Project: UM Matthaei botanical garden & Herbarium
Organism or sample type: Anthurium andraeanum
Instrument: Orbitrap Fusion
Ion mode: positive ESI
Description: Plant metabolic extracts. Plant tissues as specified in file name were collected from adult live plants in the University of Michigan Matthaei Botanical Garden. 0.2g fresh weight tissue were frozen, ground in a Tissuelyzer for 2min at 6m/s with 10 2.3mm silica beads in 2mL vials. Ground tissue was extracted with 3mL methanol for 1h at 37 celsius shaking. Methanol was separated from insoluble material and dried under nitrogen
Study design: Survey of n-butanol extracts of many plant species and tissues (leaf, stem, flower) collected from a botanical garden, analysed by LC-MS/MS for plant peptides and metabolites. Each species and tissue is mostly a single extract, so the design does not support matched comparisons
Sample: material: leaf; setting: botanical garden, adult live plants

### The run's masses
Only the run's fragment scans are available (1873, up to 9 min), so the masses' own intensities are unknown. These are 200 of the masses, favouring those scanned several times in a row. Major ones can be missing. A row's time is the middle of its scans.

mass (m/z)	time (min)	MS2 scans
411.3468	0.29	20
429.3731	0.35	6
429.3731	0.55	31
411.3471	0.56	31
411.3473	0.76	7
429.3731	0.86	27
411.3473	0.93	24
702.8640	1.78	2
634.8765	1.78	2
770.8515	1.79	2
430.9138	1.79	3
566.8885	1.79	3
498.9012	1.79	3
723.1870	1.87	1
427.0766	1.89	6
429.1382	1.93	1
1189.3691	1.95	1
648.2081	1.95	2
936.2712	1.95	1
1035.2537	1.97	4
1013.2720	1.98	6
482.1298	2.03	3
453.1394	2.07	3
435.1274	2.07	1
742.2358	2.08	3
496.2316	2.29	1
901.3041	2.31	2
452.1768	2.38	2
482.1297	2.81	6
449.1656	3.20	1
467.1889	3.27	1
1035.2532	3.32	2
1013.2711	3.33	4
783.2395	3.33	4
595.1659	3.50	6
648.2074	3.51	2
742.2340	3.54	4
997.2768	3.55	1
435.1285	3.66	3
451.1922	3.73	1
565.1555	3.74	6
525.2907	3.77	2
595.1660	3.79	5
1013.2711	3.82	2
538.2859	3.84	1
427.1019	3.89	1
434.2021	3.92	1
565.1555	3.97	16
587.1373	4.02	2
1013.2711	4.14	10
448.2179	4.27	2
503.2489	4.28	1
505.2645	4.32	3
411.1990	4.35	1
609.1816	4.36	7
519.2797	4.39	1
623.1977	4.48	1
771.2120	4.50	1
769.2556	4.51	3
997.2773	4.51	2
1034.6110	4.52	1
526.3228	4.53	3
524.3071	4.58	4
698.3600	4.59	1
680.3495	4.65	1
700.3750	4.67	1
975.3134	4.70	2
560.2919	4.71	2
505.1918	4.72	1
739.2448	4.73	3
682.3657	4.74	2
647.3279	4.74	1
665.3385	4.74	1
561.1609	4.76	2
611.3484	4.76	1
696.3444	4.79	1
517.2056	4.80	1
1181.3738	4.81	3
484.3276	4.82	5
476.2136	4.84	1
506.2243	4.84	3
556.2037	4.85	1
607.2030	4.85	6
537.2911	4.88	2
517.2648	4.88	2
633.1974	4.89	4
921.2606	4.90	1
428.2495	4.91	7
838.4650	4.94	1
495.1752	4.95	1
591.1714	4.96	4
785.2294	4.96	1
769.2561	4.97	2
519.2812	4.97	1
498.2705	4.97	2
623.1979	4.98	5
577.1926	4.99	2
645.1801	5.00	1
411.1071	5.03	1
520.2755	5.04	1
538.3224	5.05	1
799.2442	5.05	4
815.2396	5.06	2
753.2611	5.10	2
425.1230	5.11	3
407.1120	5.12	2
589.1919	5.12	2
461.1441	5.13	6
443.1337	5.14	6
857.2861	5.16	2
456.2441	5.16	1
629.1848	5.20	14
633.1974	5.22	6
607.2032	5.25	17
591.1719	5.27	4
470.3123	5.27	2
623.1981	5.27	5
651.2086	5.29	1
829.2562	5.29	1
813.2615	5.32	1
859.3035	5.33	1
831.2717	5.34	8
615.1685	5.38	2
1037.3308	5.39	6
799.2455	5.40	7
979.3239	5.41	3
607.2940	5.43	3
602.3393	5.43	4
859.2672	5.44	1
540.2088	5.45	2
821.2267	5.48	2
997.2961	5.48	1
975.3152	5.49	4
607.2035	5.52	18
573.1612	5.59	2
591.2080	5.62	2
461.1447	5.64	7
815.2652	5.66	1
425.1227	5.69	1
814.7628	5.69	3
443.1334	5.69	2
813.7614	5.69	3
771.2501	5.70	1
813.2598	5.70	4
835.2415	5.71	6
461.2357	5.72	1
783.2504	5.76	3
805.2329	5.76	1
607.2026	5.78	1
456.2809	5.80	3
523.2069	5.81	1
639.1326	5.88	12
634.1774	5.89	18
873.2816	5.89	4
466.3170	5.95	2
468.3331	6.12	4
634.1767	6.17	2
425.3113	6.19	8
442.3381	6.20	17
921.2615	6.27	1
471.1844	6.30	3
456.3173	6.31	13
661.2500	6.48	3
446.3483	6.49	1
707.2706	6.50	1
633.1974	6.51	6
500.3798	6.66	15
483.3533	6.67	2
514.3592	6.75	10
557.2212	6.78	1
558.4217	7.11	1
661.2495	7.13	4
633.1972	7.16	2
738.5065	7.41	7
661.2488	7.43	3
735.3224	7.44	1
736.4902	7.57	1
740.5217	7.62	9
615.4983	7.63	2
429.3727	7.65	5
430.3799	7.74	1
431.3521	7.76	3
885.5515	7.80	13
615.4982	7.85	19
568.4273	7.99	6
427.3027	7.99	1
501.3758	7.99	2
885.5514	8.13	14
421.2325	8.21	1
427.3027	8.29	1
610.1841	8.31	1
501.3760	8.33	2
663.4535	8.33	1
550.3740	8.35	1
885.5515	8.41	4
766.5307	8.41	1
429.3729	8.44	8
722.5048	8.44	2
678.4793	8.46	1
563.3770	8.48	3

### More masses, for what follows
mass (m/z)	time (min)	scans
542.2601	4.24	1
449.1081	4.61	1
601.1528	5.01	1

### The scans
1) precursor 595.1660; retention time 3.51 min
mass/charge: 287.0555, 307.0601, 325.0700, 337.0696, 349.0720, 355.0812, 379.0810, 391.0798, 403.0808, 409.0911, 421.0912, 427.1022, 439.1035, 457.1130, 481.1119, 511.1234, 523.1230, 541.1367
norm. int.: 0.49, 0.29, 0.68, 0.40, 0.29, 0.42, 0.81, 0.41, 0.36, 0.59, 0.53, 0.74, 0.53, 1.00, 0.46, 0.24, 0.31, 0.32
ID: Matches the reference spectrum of Vicenin 2. Formula C27H30O15, ion [M+H]+, structure O=c1cc(-c2ccc(O)cc2)oc2c(C3OC(CO)C(O)C(O)C3O)c(O)c(C3OC(CO)C(O)C(O)C3O)c(O)c12.
Annotated peaks: m/z 541.1367 C27H25O12+ loss of 3 H2O; m/z 523.1230 C27H23O11+; m/z 511.1234 C26H23O11+; m/z 481.1119 C25H21O10+; m/z 457.1130 C23H21O10+; m/z 427.1022 C22H19O9+; m/z 355.0812 C19H15O7+; m/z 337.0696 C19H13O6+; m/z 325.0700 C18H13O6+; m/z 307.0601 C18H11O5+; m/z 287.0555 C15H11O6+

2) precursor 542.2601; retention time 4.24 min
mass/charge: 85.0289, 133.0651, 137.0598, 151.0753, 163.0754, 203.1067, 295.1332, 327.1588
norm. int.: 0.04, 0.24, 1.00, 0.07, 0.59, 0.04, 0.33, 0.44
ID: Tentatively Secoisolariciresinol monoglucoside, COc1cc(CC(CO)C(COC2OC(CO)C(O)C(O)C2O)Cc2ccc(O)c(OC)c2)ccc1O or a related isomer (C26H36O11, [M+NH4]+).
Annotated peaks: m/z 295.1332 C19H19O3+; m/z 203.1067 C13H15O2+; m/z 163.0754 C10H11O2+; m/z 151.0753 C9H11O2+; m/z 137.0598 C8H9O2+; m/z 133.0651 C9H9O+; m/z 85.0289 C4H5O2+

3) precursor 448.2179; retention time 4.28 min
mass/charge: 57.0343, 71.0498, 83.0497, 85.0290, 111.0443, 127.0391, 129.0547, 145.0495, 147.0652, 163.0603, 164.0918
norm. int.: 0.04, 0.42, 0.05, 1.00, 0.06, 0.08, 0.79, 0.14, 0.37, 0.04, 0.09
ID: Tentatively CC1OC(OC2C(O)C(CO)OC(OCCc3ccccc3)C2O)C(O)C(O)C1O or a related isomer (C20H30O10, [M+NH4]+). Class: Organooxygen compounds.
Annotated peaks: m/z 164.0918 C6H14NO4+; m/z 163.0603 C6H11O5+; m/z 147.0652 C6H11O4+; m/z 145.0495 C6H9O4+; m/z 129.0547 C6H9O3+; m/z 127.0391 C6H7O3+; m/z 111.0443 C6H7O2+; m/z 85.0290 C4H5O2+; m/z 83.0497 C5H7O+; m/z 71.0498 C4H7O+; m/z 57.0343 C3H5O+

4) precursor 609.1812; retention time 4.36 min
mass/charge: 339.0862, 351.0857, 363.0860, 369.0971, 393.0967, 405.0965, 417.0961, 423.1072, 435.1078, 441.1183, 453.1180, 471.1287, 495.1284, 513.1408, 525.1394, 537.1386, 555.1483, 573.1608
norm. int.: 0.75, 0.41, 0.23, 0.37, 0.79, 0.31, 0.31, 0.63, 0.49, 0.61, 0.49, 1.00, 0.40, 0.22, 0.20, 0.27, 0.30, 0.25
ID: Tentatively COc1ccc(-c2cc(=O)c3c(O)c(C4OC(CO)C(O)C(O)C4O)c(O)c(C4OC(CO)C(O)C(O)C4O)c3o2)cc1 or a related isomer (C28H32O15, [M+H]+).
Possible structures for C28H32O15 [M+H]+ (probability): 0.19 COc1ccc(-c2cc(=O)c3c(O)c(C4OC(CO)C(O)C(O)C4O)c(O)c(C4OC(CO)C(O)C(O)C4O)c3o2)cc1; 0.10 3,6-Diglucopyranosyl-5,7-dihydroxy-4'-methoxyflavone, COc1ccc(-c2oc3cc(O)c(C4OC(CO)C(O)C(O)C4O)c(O)c3c(=O)c2C2OC(CO)C(O)C(O)C2O)cc1; 0.71 something else
Annotated peaks: m/z 573.1608 C28H29O13+ loss of 2 H2O; m/z 555.1483 C28H27O12+ loss of 3 H2O; m/z 537.1386 C28H25O11+; m/z 525.1394 C27H25O11+; m/z 513.1408 C26H25O11+; m/z 495.1284 C26H23O10+; m/z 471.1287 C24H23O10+; m/z 441.1183 C23H21O9+; m/z 369.0971 C20H17O7+; m/z 351.0857 C20H15O6+; m/z 339.0862 C19H15O6+

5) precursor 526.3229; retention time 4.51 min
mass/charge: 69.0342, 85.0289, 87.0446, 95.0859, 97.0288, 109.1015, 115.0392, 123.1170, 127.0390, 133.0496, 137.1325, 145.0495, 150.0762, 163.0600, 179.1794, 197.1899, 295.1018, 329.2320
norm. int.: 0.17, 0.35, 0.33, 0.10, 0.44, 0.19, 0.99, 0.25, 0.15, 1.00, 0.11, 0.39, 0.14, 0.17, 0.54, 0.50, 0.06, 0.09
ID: Tentatively CC(O)CCC1C(C)CC(OC2OC(COC3OCC(O)(CO)C3O)C(O)C(O)C2O)CC1(C)C or a related isomer (C24H44O11, [M+NH4]+).
Annotated peaks: m/z 329.2320 C18H33O5+; m/z 295.1018 C11H19O9+; m/z 197.1899 C13H25O+; m/z 179.1794 C13H23+; m/z 163.0600 C6H11O5+; m/z 150.0762 C5H12NO4+; m/z 145.0495 C6H9O4+; m/z 137.1325 C10H17+; m/z 133.0496 C5H9O4+; m/z 127.0390 C6H7O3+; m/z 123.1170 C9H15+; m/z 115.0392 C5H7O3+; m/z 109.1015 C8H13+; m/z 97.0288 C5H5O2+; m/z 95.0859 C7H11+; m/z 87.0446 C4H7O2+; m/z 85.0289 C4H5O2+; m/z 69.0342 C4H5O+

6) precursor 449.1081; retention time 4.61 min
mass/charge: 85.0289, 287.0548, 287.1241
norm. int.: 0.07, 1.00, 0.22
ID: Kaempferol-3-O-glucoside, C21H20O11, [M+H]+, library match (level 2). SMILES O=c1c(OC2OC(CO)C(O)C(O)C2O)c(-c2ccc(O)cc2)oc2cc(O)cc(O)c12 Alternative with the same formula: Kaempferol-4'-glucoside (O=c1c(O)c(-c2ccc(OC3OC(CO)C(O)C(O)C3O)cc2)oc2cc(O)cc(O)c12).
Annotated peaks: m/z 287.0548 C15H11O6+; m/z 85.0289 C4H5O2+

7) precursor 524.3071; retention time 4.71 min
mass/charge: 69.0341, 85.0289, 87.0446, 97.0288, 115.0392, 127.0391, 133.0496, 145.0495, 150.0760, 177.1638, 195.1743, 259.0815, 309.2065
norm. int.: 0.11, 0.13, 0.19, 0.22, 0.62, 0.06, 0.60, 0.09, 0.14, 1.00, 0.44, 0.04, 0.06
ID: C24H42O11, [M+NH4]+, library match (level 2). SMILES CC(O)C=CC1C(C)CC(OC2OC(COC3OCC(O)(CO)C3O)C(O)C(O)C2O)CC1(C)C A positional isomer or stereoisomer could give the same spectrum.
Annotated peaks: m/z 259.0815 C11H15O7+; m/z 195.1743 C13H23O+; m/z 177.1638 C13H21+; m/z 150.0760 C5H12NO4+; m/z 145.0495 C6H9O4+; m/z 133.0496 C5H9O4+; m/z 127.0391 C6H7O3+; m/z 115.0392 C5H7O3+; m/z 97.0288 C5H5O2+; m/z 87.0446 C4H7O2+; m/z 85.0289 C4H5O2+

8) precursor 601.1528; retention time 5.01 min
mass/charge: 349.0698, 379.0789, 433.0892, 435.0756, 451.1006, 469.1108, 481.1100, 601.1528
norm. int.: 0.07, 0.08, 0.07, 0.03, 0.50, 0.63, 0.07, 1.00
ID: Tentatively Swertisin 2''-O-arabinoside, COc1cc2oc(-c3ccc(O)cc3)cc(=O)c2c(O)c1C1OC(CO)C(O)C(O)C1OC1OCC(O)C(O)C1O or a related isomer (C27H30O14, [M+Na]+).
Annotated peaks: m/z 601.1528 precursor; m/z 481.1100 C23H22NaO10+; m/z 469.1108 C22H22NaO10+; m/z 451.1006 C22H20NaO9+; m/z 433.0892 C22H18NaO8+; m/z 379.0789 C19H16NaO7+

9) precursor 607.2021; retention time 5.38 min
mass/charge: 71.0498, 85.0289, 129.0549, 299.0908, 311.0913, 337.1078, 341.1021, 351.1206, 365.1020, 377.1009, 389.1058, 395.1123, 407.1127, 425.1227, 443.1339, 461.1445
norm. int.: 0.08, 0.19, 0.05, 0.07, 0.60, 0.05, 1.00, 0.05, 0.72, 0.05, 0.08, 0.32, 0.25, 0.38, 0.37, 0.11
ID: [M+H]+ of embinin (C29H34O14); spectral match. COc1ccc(-c2cc(=O)c3c(O)c(C4OC(CO)C(O)C(O)C4OC4OC(C)C(O)C(O)C4O)c(OC)cc3o2)cc1 Stereochemistry is not determined.
Annotated peaks: m/z 443.1339 C23H23O9+; m/z 425.1227 C23H21O8+; m/z 395.1123 C22H19O7+; m/z 365.1020 C21H17O6+; m/z 341.1021 C19H17O6+; m/z 337.1078 C20H17O5+; m/z 311.0913 C18H15O5+; m/z 299.0908 C17H15O5+; m/z 129.0549 C6H9O3+; m/z 85.0289 C4H5O2+; m/z 71.0498 C4H7O+

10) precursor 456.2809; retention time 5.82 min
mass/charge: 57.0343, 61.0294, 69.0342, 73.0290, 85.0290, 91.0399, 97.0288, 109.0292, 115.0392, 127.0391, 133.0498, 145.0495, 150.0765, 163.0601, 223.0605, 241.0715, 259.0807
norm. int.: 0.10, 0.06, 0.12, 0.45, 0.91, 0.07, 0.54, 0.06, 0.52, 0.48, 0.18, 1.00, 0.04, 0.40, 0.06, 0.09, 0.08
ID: Tentatively CCCCCCCCOC1OC(COC2OC(C)C(O)C(O)C2O)C(O)C(O)C1O or a related isomer (C20H38O10, [M+NH4]+). Class: Fatty Acyls.
Annotated peaks: m/z 241.0715 C11H13O6+; m/z 223.0605 C11H11O5+; m/z 163.0601 C6H11O5+; m/z 150.0765 C5H12NO4+; m/z 145.0495 C6H9O4+; m/z 133.0498 C5H9O4+; m/z 127.0391 C6H7O3+; m/z 115.0392 C5H7O3+; m/z 109.0292 C6H5O2+; m/z 97.0288 C5H5O2+; m/z 91.0399 C3H7O3+; m/z 85.0290 C4H5O2+; m/z 73.0290 C3H5O2+; m/z 69.0342 C4H5O+; m/z 61.0294 C2H5O2+; m/z 57.0343 C3H5O+

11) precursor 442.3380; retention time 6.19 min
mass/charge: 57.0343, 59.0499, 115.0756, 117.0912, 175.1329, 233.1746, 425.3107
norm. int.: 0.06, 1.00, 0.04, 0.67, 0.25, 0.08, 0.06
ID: Likely PPG (7), CC(O)COC(C)COC(C)COC(C)COC(C)COC(C)COC(C)CO (C21H44O8, [M+NH4]+). Class: Organooxygen compounds.
Possible structures for C21H44O8 [M+NH4]+ (probability): 0.86 PPG (7), CC(O)COC(C)COC(C)COC(C)COC(C)COC(C)COC(C)CO; 0.03 CC(O)COCC(C)OCC(C)OCC(C)OCC(C)OCC(C)OCC(C)O; 0.11 something else
Annotated peaks: m/z 425.3107 C21H45O8+ loss of NH3; m/z 233.1746 C12H25O4+; m/z 175.1329 C9H19O3+; m/z 117.0912 C6H13O2+; m/z 115.0756 C6H11O2+; m/z 59.0499 C3H7O+; m/z 57.0343 C3H5O+

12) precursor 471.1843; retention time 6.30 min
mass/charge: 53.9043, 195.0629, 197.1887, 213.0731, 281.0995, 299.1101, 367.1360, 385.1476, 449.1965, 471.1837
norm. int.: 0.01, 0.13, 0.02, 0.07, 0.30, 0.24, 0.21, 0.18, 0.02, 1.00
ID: Likely CC(O)CC(=O)OC(C)CC(=O)OC(C)CC(=O)OC(C)CC(=O)OC(C)CC(=O)O (C20H32O11, [M+Na]+).
Possible structures for C20H32O11 [M+Na]+ (probability): 0.78 CC(O)CC(=O)OC(C)CC(=O)OC(C)CC(=O)OC(C)CC(=O)OC(C)CC(=O)O; 0.22 something else
Annotated peaks: m/z 471.1837 precursor; m/z 385.1476 C16H26NaO9+ loss of C4H6O2; m/z 367.1360 C16H24NaO8+; m/z 299.1101 C12H20NaO7+; m/z 281.0995 C12H18NaO6+; m/z 213.0731 C8H14NaO5+; m/z 195.0629 C8H12NaO4+

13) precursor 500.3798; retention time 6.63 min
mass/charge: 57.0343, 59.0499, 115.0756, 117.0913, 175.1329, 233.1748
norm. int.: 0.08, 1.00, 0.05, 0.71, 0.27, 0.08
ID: Likely PPG (8), CC(O)COC(C)COC(C)COC(C)COC(C)COC(C)COC(C)COC(C)CO (C24H50O9, [M+NH4]+). Class: Organooxygen compounds.
Possible structures for C24H50O9 [M+NH4]+ (probability): 0.72 PPG (8), CC(O)COC(C)COC(C)COC(C)COC(C)COC(C)COC(C)COC(C)CO; 0.06 CC(O)COC(C)COC(C)COC(C)COCC(C)OCC(C)OCC(C)OCC(C)O; 0.22 something else
Annotated peaks: m/z 233.1748 C12H25O4+; m/z 175.1329 C9H19O3+; m/z 117.0913 C6H13O2+; m/z 115.0756 C6H11O2+; m/z 59.0499 C3H7O+; m/z 57.0343 C3H5O+

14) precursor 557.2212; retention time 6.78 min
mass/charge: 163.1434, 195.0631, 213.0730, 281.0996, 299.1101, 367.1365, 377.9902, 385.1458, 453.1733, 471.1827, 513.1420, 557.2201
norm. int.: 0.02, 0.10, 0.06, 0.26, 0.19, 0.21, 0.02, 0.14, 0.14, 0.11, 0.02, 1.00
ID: Likely CC(O)CC(=O)OC(C)CC(=O)OC(C)CC(=O)OC(C)CC(=O)OC(C)CC(=O)OC(C)CC(=O)O (C24H38O13, [M+Na]+).
Possible structures for C24H38O13 [M+Na]+ (probability): 0.79 CC(O)CC(=O)OC(C)CC(=O)OC(C)CC(=O)OC(C)CC(=O)OC(C)CC(=O)OC(C)CC(=O)O; 0.21 something else
Annotated peaks: m/z 557.2201 precursor; m/z 471.1827 C20H32NaO11+ loss of C4H6O2; m/z 453.1733 C20H30NaO10+; m/z 385.1458 C16H26NaO9+; m/z 367.1365 C16H24NaO8+; m/z 299.1101 C12H20NaO7+; m/z 281.0996 C12H18NaO6+; m/z 213.0730 C8H14NaO5+; m/z 195.0631 C8H12NaO4+

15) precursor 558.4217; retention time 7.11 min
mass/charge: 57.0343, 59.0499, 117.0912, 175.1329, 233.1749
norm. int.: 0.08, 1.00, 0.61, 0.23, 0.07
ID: C27H56O10, seen as [M+NH4]+; assigned to PPG (9), CC(O)COC(C)COC(C)COC(C)COC(C)COC(C)COC(C)COC(C)COC(C)CO. Class: Organooxygen compounds.
Possible structures for C27H56O10 [M+NH4]+ (probability): 0.97 PPG (9), CC(O)COC(C)COC(C)COC(C)COC(C)COC(C)COC(C)COC(C)COC(C)CO; 0.03 something else
Annotated peaks: m/z 233.1749 C12H25O4+; m/z 175.1329 C9H19O3+; m/z 117.0912 C6H13O2+; m/z 59.0499 C3H7O+; m/z 57.0343 C3H5O+

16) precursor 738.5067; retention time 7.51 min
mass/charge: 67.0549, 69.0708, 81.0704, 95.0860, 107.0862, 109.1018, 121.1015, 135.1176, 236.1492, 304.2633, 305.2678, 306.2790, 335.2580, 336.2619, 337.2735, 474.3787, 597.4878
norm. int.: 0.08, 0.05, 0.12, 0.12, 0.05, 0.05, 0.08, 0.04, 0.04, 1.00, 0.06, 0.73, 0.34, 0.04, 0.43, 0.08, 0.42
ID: Lipid: PE 36:5 (C41H72NO8P, [M+H]+).
Annotated peaks: m/z 597.4878 C39H65O4+; m/z 337.2735 C21H37O3+; m/z 335.2580 C21H35O3+; m/z 306.2790 C20H36NO+; m/z 304.2633 C20H34NO+; m/z 236.1492 C10H22NO5+; m/z 135.1176 C10H15+; m/z 121.1015 C9H13+; m/z 109.1018 C8H13+; m/z 107.0862 C8H11+; m/z 95.0860 C7H11+; m/z 81.0704 C6H9+; m/z 69.0708 C5H9+; m/z 67.0549 C5H7+

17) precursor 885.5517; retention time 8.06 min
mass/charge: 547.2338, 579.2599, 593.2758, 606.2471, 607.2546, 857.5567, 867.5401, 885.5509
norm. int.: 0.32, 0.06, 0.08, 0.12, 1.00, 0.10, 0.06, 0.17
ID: Tentatively Pheophytin-b, C=Cc1c(C)c2cc3nc(c4c5[nH]c(cc6nc(cc1[nH]2)C(C=O)=C6CC)c(C)c5C(=O)C4C(=O)OC)C(CCC(=O)OCC=C(C)CCCC(C)CCCC(C)CCCC(C)C)C3C or a related isomer (C55H72N4O6, [M+H]+). A better scan would help confirm this.
Annotated peaks: m/z 885.5509 precursor; m/z 867.5401 C55H71N4O5+ loss of H2O; m/z 857.5567 C54H73N4O5+ loss of CO; m/z 607.2546 C35H35N4O6+; m/z 606.2471 C35H34N4O6+•; m/z 593.2758 C35H37N4O5+; m/z 579.2599 C34H35N4O5+; m/z 547.2338 C33H31N4O4+

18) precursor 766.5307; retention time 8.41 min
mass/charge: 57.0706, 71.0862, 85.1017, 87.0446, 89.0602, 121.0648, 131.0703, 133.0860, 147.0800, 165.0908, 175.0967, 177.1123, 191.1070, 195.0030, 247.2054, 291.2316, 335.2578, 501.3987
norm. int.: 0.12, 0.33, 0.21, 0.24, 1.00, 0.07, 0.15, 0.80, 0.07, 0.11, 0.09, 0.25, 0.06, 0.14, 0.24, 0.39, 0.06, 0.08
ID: Tentatively CCCCCCCCCc1ccc(OCCOCCOCCOCCOCCOCCOCCOCCOCCOCCOCCOCCO)cc1 or a related isomer (C39H72O13, [M+NH4]+).
Possible structures for C39H72O13 [M+NH4]+ (probability): 0.33 CCCCCCCCCc1ccc(OCCOCCOCCOCCOCCOCCOCCOCCOCCOCCOCCOCCO)cc1; 0.04 CCCCCCC(C)(C)c1ccc(OCCOCCOCCOCCOCCOCCOCCOCCOCCOCCOCCOCCO)cc1; 0.63 something else
Annotated peaks: m/z 335.2578 C21H35O3+; m/z 291.2316 C19H31O2+; m/z 247.2054 C17H27O+; m/z 191.1070 C12H15O2+; m/z 177.1123 C8H17O4+; m/z 175.0967 C8H15O4+; m/z 165.0908 C10H13O2+; m/z 147.0800 C10H11O+; m/z 133.0860 C6H13O3+; m/z 131.0703 C6H11O3+; m/z 121.0648 C8H9O+; m/z 89.0602 C4H9O2+; m/z 87.0446 C4H7O2+; m/z 85.1017 C6H13+; m/z 71.0862 C5H11+; m/z 57.0706 C4H9+

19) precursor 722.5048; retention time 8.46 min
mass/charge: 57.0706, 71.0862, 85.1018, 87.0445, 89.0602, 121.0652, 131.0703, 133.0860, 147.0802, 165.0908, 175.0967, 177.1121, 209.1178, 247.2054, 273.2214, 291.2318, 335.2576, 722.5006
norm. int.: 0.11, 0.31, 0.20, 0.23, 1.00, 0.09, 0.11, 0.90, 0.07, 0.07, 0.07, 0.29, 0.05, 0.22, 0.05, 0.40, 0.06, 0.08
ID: Tentatively CCCCCCCCCc1ccc(OCCOCCOCCOCCOCCOCCOCCOCCOCCOCCOCCO)cc1 or a related isomer (C37H68O12, [M+NH4]+).
Possible structures for C37H68O12 [M+NH4]+ (probability): 0.37 CCCCCCCCCc1ccc(OCCOCCOCCOCCOCCOCCOCCOCCOCCOCCOCCO)cc1; 0.11 CCCCCCC(C)(C)c1ccc(OCCOCCOCCOCCOCCOCCOCCOCCOCCOCCOCCO)cc1; 0.06 CCC(C)CCC(CC)c1ccc(OCCOCCOCCOCCOCCOCCOCCOCCOCCOCCOCCO)cc1; 0.46 something else
Annotated peaks: m/z 722.5006 precursor; m/z 335.2576 C21H35O3+; m/z 291.2318 C19H31O2+; m/z 273.2214 C19H29O+; m/z 247.2054 C17H27O+; m/z 209.1178 C12H17O3+; m/z 177.1121 C8H17O4+; m/z 175.0967 C8H15O4+; m/z 165.0908 C10H13O2+; m/z 147.0802 C10H11O+; m/z 133.0860 C6H13O3+; m/z 131.0703 C6H11O3+; m/z 121.0652 C8H9O+; m/z 89.0602 C4H9O2+; m/z 87.0445 C4H7O2+; m/z 85.1018 C6H13+; m/z 71.0862 C5H11+; m/z 57.0706 C4H9+

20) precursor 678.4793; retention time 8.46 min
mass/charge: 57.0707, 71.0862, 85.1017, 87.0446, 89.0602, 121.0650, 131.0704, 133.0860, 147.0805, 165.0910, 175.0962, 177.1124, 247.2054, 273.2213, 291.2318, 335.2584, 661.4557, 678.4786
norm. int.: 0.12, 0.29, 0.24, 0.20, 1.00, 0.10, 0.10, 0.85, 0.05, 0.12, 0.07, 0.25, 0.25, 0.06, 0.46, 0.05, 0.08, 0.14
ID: Tentatively CCCCCCCCCc1ccc(OCCOCCOCCOCCOCCOCCOCCOCCOCCOCCO)cc1 or a related isomer (C35H64O11, [M+NH4]+).
Possible structures for C35H64O11 [M+NH4]+ (probability): 0.18 CCCCCCCCCc1ccc(OCCOCCOCCOCCOCCOCCOCCOCCOCCOCCO)cc1; 0.14 CCCCCCC(C)(C)c1ccc(OCCOCCOCCOCCOCCOCCOCCOCCOCCOCCO)cc1; 0.06 CC(C)CC(C)CC(C)c1ccc(OCCOCCOCCOCCOCCOCCOCCOCCOCCOCCO)cc1; 0.62 something else
Annotated peaks: m/z 678.4786 precursor; m/z 335.2584 C21H35O3+; m/z 291.2318 C19H31O2+; m/z 273.2213 C19H29O+; m/z 247.2054 C17H27O+; m/z 177.1124 C8H17O4+; m/z 175.0962 C8H15O4+; m/z 165.0910 C10H13O2+; m/z 147.0805 C10H11O+; m/z 133.0860 C6H13O3+; m/z 131.0704 C6H11O3+; m/z 121.0650 C8H9O+; m/z 89.0602 C4H9O2+; m/z 87.0446 C4H7O2+; m/z 85.1017 C6H13+; m/z 71.0862 C5H11+; m/z 57.0707 C4H9+

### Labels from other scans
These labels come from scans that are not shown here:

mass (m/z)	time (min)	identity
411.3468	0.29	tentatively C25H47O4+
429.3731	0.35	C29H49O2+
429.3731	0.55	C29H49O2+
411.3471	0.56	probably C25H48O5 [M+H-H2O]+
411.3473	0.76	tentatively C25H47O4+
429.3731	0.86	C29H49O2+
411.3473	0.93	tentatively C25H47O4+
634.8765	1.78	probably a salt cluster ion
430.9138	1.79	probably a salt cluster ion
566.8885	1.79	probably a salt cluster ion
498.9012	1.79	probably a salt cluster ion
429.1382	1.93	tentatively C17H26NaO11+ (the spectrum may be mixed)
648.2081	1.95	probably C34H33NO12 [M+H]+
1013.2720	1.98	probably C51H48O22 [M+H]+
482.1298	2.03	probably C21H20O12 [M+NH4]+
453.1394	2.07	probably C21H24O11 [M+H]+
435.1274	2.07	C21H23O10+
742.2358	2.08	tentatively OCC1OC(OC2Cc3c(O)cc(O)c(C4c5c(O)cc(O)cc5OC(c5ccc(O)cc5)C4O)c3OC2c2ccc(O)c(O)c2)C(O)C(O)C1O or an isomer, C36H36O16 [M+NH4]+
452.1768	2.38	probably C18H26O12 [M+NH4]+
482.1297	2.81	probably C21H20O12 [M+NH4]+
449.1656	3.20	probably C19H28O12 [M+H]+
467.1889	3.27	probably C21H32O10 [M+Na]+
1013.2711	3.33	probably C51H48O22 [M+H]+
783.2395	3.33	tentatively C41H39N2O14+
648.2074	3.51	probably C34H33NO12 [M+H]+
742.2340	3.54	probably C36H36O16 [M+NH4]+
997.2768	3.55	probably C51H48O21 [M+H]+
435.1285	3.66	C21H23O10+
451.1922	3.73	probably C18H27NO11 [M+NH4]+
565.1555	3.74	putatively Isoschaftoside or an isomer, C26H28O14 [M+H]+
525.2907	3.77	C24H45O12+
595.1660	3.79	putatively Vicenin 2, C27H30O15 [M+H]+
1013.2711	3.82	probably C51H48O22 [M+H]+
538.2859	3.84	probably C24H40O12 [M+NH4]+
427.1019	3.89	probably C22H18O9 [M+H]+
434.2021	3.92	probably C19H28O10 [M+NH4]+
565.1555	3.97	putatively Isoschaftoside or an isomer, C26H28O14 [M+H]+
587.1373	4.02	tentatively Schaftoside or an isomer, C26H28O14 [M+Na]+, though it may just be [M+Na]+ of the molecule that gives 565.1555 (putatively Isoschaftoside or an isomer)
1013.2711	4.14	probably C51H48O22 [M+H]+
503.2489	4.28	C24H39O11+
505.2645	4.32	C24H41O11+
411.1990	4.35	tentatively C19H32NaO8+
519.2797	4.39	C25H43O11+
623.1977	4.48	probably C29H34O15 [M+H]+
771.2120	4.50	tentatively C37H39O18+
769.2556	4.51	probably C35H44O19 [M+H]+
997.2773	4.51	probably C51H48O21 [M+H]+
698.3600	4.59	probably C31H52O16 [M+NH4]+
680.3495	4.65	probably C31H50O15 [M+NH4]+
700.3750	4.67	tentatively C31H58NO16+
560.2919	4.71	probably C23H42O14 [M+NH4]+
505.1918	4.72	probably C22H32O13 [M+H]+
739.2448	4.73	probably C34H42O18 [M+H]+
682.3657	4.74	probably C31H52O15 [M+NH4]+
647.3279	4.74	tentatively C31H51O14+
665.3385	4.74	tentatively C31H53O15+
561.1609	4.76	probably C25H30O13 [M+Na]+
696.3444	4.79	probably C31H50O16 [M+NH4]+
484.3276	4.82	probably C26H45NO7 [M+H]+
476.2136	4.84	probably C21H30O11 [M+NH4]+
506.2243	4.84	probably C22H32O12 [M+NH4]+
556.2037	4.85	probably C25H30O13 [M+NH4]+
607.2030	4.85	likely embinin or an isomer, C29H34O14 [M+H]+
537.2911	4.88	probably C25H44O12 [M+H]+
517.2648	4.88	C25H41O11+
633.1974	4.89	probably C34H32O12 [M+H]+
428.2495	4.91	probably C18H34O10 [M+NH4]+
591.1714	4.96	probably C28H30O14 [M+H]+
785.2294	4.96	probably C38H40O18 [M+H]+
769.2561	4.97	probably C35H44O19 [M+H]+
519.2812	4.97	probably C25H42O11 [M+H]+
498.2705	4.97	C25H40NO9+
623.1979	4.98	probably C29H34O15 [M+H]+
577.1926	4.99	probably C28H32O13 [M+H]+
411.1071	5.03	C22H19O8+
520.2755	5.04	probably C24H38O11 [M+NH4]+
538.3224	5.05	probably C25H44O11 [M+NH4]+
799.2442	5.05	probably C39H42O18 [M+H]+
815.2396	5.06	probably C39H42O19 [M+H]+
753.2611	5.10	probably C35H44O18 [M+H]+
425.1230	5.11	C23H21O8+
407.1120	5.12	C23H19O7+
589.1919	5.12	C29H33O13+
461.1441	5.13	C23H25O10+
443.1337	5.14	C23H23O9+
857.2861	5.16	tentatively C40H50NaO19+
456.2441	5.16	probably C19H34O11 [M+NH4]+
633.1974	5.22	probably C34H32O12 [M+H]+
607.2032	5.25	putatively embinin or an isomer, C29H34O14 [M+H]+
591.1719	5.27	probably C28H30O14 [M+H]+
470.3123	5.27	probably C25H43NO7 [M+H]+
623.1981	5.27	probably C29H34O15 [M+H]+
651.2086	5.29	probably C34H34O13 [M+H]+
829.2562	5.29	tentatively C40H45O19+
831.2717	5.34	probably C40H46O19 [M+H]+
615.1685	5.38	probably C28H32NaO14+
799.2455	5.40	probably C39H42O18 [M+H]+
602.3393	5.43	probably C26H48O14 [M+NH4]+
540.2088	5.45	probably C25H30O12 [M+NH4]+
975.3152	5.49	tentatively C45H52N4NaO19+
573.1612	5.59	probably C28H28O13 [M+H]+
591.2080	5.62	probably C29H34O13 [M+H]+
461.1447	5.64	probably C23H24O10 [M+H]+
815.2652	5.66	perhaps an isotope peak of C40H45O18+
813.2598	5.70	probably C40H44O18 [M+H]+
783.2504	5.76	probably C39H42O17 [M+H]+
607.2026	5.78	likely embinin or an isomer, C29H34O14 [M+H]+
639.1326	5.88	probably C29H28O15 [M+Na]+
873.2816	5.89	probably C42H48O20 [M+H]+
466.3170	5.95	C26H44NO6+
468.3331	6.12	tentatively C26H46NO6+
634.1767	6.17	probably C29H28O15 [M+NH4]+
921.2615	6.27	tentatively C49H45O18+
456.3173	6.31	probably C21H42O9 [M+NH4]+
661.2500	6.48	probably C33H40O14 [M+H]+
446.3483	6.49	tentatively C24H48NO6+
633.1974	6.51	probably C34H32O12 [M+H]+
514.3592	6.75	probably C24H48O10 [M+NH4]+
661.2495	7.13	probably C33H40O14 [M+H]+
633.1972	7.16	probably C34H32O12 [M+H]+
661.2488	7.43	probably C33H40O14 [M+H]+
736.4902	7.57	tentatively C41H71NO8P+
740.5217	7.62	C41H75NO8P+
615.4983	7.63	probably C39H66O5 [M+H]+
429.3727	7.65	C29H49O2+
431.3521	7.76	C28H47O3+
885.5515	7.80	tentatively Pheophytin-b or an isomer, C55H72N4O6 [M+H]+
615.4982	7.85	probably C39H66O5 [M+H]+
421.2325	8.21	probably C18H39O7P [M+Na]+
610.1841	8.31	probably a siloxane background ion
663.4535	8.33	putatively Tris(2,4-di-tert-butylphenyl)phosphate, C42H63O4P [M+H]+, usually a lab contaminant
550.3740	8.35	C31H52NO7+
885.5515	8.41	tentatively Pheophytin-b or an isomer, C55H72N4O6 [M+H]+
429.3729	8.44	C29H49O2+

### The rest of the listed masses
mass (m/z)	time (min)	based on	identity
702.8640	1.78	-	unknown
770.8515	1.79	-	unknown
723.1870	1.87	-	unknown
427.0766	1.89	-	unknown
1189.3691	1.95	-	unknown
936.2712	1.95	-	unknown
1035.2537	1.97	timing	probably [M+Na]+ of the molecule that gives 1013.2720 (C51H48O22)
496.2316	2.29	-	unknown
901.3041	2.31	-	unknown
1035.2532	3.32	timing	probably [M+Na]+ of the molecule that gives 1013.2711 (C51H48O22)
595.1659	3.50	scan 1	putatively Vicenin 2, C27H30O15 [M+H]+
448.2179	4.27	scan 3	tentatively CC1OC(OC2C(O)C(CO)OC(OCCc3ccccc3)C2O)C(O)C(O)C1O or an isomer, C20H30O10 [M+NH4]+
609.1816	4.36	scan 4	tentatively COc1ccc(-c2cc(=O)c3c(O)c(C4OC(CO)C(O)C(O)C4O)c(O)c(C4OC(CO)C(O)C(O)C4O)c3o2)cc1 or an isomer, C28H32O15 [M+H]+
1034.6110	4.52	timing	probably [2M+NH4]+ of the molecule that gives 526.3228 (C24H44O11)
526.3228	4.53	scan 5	tentatively CC(O)CCC1C(C)CC(OC2OC(COC3OCC(O)(CO)C3O)C(O)C(O)C2O)CC1(C)C or an isomer, C24H44O11 [M+NH4]+
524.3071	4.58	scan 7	putatively CC(O)C=CC1C(C)CC(OC2OC(COC3OCC(O)(CO)C3O)C(O)C(O)C2O)CC1(C)C or an isomer, C24H42O11 [M+NH4]+
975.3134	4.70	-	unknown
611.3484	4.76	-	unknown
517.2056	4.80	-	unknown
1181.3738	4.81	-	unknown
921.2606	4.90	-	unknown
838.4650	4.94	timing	probably [2M+NH4]+ of the molecule that gives 428.2495 (C18H34O10)
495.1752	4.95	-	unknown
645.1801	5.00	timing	probably [M+Na]+ of the molecule that gives 623.1979 (C29H34O15)
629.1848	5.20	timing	probably [M+Na]+ of the molecule that gives 607.2032 (putatively embinin or an isomer)
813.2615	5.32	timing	probably [M+H-H2O]+ of the molecule that gives 831.2717 (C40H46O19)
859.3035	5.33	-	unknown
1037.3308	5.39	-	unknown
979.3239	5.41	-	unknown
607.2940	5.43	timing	probably [M+Na]+ of the molecule that gives 602.3393 (C26H48O14)
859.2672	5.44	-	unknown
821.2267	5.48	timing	probably [M+Na]+ of the molecule that gives 799.2455 (C39H42O18)
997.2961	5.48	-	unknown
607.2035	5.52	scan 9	putatively embinin or an isomer, C29H34O14 [M+H]+
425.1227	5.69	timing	probably [M+H-2H2O]+ of the molecule that gives 461.1447 (C23H24O10)
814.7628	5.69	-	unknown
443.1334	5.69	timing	probably [M+H-H2O]+ of the molecule that gives 461.1447 (C23H24O10)
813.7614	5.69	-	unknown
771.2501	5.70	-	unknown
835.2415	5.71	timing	probably [M+Na]+ of the molecule that gives 813.2598 (C40H44O18)
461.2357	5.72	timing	probably [M+Na]+ of the molecule that gives 456.2809 (C20H38O10)
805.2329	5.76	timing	probably [M+Na]+ of the molecule that gives 783.2504 (C39H42O17)
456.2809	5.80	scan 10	tentatively CCCCCCCCOC1OC(COC2OC(C)C(O)C(O)C2O)C(O)C(O)C1O or an isomer, C20H38O10 [M+NH4]+
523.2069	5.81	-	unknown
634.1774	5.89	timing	probably [M+NH4]+ of the molecule that gives 639.1326 (C29H28O15)
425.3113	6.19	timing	probably [M+H]+ of the molecule that gives 442.3381 (likely PPG (7)), usually a lab contaminant
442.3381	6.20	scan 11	likely PPG (7), C21H44O8 [M+NH4]+, usually a lab contaminant
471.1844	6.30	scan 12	likely CC(O)CC(=O)OC(C)CC(=O)OC(C)CC(=O)OC(C)CC(=O)OC(C)CC(=O)O, C20H32O11 [M+Na]+
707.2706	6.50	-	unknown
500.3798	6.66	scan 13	likely PPG (8), C24H50O9 [M+NH4]+, usually a lab contaminant
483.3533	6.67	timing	probably [M+H]+ of the molecule that gives 500.3798 (likely PPG (8)), usually a lab contaminant
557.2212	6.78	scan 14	likely CC(O)CC(=O)OC(C)CC(=O)OC(C)CC(=O)OC(C)CC(=O)OC(C)CC(=O)OC(C)CC(=O)O, C24H38O13 [M+Na]+, usually a lab contaminant
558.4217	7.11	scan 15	PPG (9), C27H56O10 [M+NH4]+, usually a lab contaminant
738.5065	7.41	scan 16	PE 36:5, C41H72NO8P [M+H]+
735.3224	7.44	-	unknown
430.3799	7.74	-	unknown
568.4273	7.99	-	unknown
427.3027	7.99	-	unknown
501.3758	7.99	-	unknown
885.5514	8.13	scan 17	tentatively Pheophytin-b or an isomer, C55H72N4O6 [M+H]+
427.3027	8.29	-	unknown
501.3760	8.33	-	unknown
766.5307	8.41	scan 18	tentatively CCCCCCCCCc1ccc(OCCOCCOCCOCCOCCOCCOCCOCCOCCOCCOCCOCCO)cc1 or an isomer, C39H72O13 [M+NH4]+, usually a lab contaminant
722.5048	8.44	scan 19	tentatively CCCCCCCCCc1ccc(OCCOCCOCCOCCOCCOCCOCCOCCOCCOCCOCCO)cc1 or an isomer, C37H68O12 [M+NH4]+, usually a lab contaminant
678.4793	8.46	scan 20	tentatively CCCCCCCCCc1ccc(OCCOCCOCCOCCOCCOCCOCCOCCOCCOCCO)cc1 or an isomer, C35H64O11 [M+NH4]+, usually a lab contaminant
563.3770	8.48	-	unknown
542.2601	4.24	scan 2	tentatively Secoisolariciresinol monoglucoside or an isomer, C26H36O11 [M+NH4]+
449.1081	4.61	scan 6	putatively Kaempferol-3-O-glucoside or an isomer, C21H20O11 [M+H]+
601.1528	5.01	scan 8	tentatively Swertisin 2''-O-arabinoside or an isomer, C27H30O14 [M+Na]+

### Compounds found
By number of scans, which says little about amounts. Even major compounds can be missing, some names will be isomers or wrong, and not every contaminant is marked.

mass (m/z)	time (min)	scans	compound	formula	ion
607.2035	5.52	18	putatively embinin or an isomer	C29H34O14	[M+H]+
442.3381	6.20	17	likely PPG (7), usually a lab contaminant	C21H44O8	[M+NH4]+
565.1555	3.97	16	putatively Isoschaftoside or an isomer	C26H28O14	[M+H]+
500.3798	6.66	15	likely PPG (8), usually a lab contaminant	C24H50O9	[M+NH4]+
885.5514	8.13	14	tentatively Pheophytin-b or an isomer	C55H72N4O6	[M+H]+
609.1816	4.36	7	tentatively COc1ccc(-c2cc(=O)c3c(O)c(C4OC(CO)C(O)C(O)C4O)c(O)c(C4OC(CO)C(O)C(O)C4O)c3o2)cc1 or an isomer	C28H32O15	[M+H]+
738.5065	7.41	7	PE 36:5	C41H72NO8P	[M+H]+
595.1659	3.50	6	putatively Vicenin 2	C27H30O15	[M+H]+
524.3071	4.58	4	putatively CC(O)C=CC1C(C)CC(OC2OC(COC3OCC(O)(CO)C3O)C(O)C(O)C2O)CC1(C)C or an isomer	C24H42O11	[M+NH4]+
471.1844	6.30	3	likely CC(O)CC(=O)OC(C)CC(=O)OC(C)CC(=O)OC(C)CC(=O)OC(C)CC(=O)O	C20H32O11	[M+Na]+
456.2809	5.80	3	tentatively CCCCCCCCOC1OC(COC2OC(C)C(O)C(O)C2O)C(O)C(O)C1O or an isomer	C20H38O10	[M+NH4]+
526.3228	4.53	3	tentatively CC(O)CCC1C(C)CC(OC2OC(COC3OCC(O)(CO)C3O)C(O)C(O)C2O)CC1(C)C or an isomer	C24H44O11	[M+NH4]+
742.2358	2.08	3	tentatively OCC1OC(OC2Cc3c(O)cc(O)c(C4c5c(O)cc(O)cc5OC(c5ccc(O)cc5)C4O)c3OC2c2ccc(O)c(O)c2)C(O)C(O)C1O or an isomer	C36H36O16	[M+NH4]+
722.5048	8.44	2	tentatively CCCCCCCCCc1ccc(OCCOCCOCCOCCOCCOCCOCCOCCOCCOCCOCCO)cc1 or an isomer, usually a lab contaminant	C37H68O12	[M+NH4]+
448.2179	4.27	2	tentatively CC1OC(OC2C(O)C(CO)OC(OCCc3ccccc3)C2O)C(O)C(O)C1O or an isomer	C20H30O10	[M+NH4]+
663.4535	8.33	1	putatively Tris(2,4-di-tert-butylphenyl)phosphate, usually a lab contaminant	C42H63O4P	[M+H]+
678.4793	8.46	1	tentatively CCCCCCCCCc1ccc(OCCOCCOCCOCCOCCOCCOCCOCCOCCOCCO)cc1 or an isomer, usually a lab contaminant	C35H64O11	[M+NH4]+
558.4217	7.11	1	PPG (9), usually a lab contaminant	C27H56O10	[M+NH4]+
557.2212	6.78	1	likely CC(O)CC(=O)OC(C)CC(=O)OC(C)CC(=O)OC(C)CC(=O)OC(C)CC(=O)OC(C)CC(=O)O, usually a lab contaminant	C24H38O13	[M+Na]+
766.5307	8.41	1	tentatively CCCCCCCCCc1ccc(OCCOCCOCCOCCOCCOCCOCCOCCOCCOCCOCCOCCO)cc1 or an isomer, usually a lab contaminant	C39H72O13	[M+NH4]+
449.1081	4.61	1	putatively Kaempferol-3-O-glucoside or an isomer	C21H20O11	[M+H]+
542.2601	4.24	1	tentatively Secoisolariciresinol monoglucoside or an isomer	C26H36O11	[M+NH4]+
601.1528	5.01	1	tentatively Swertisin 2''-O-arabinoside or an isomer	C27H30O14	[M+Na]+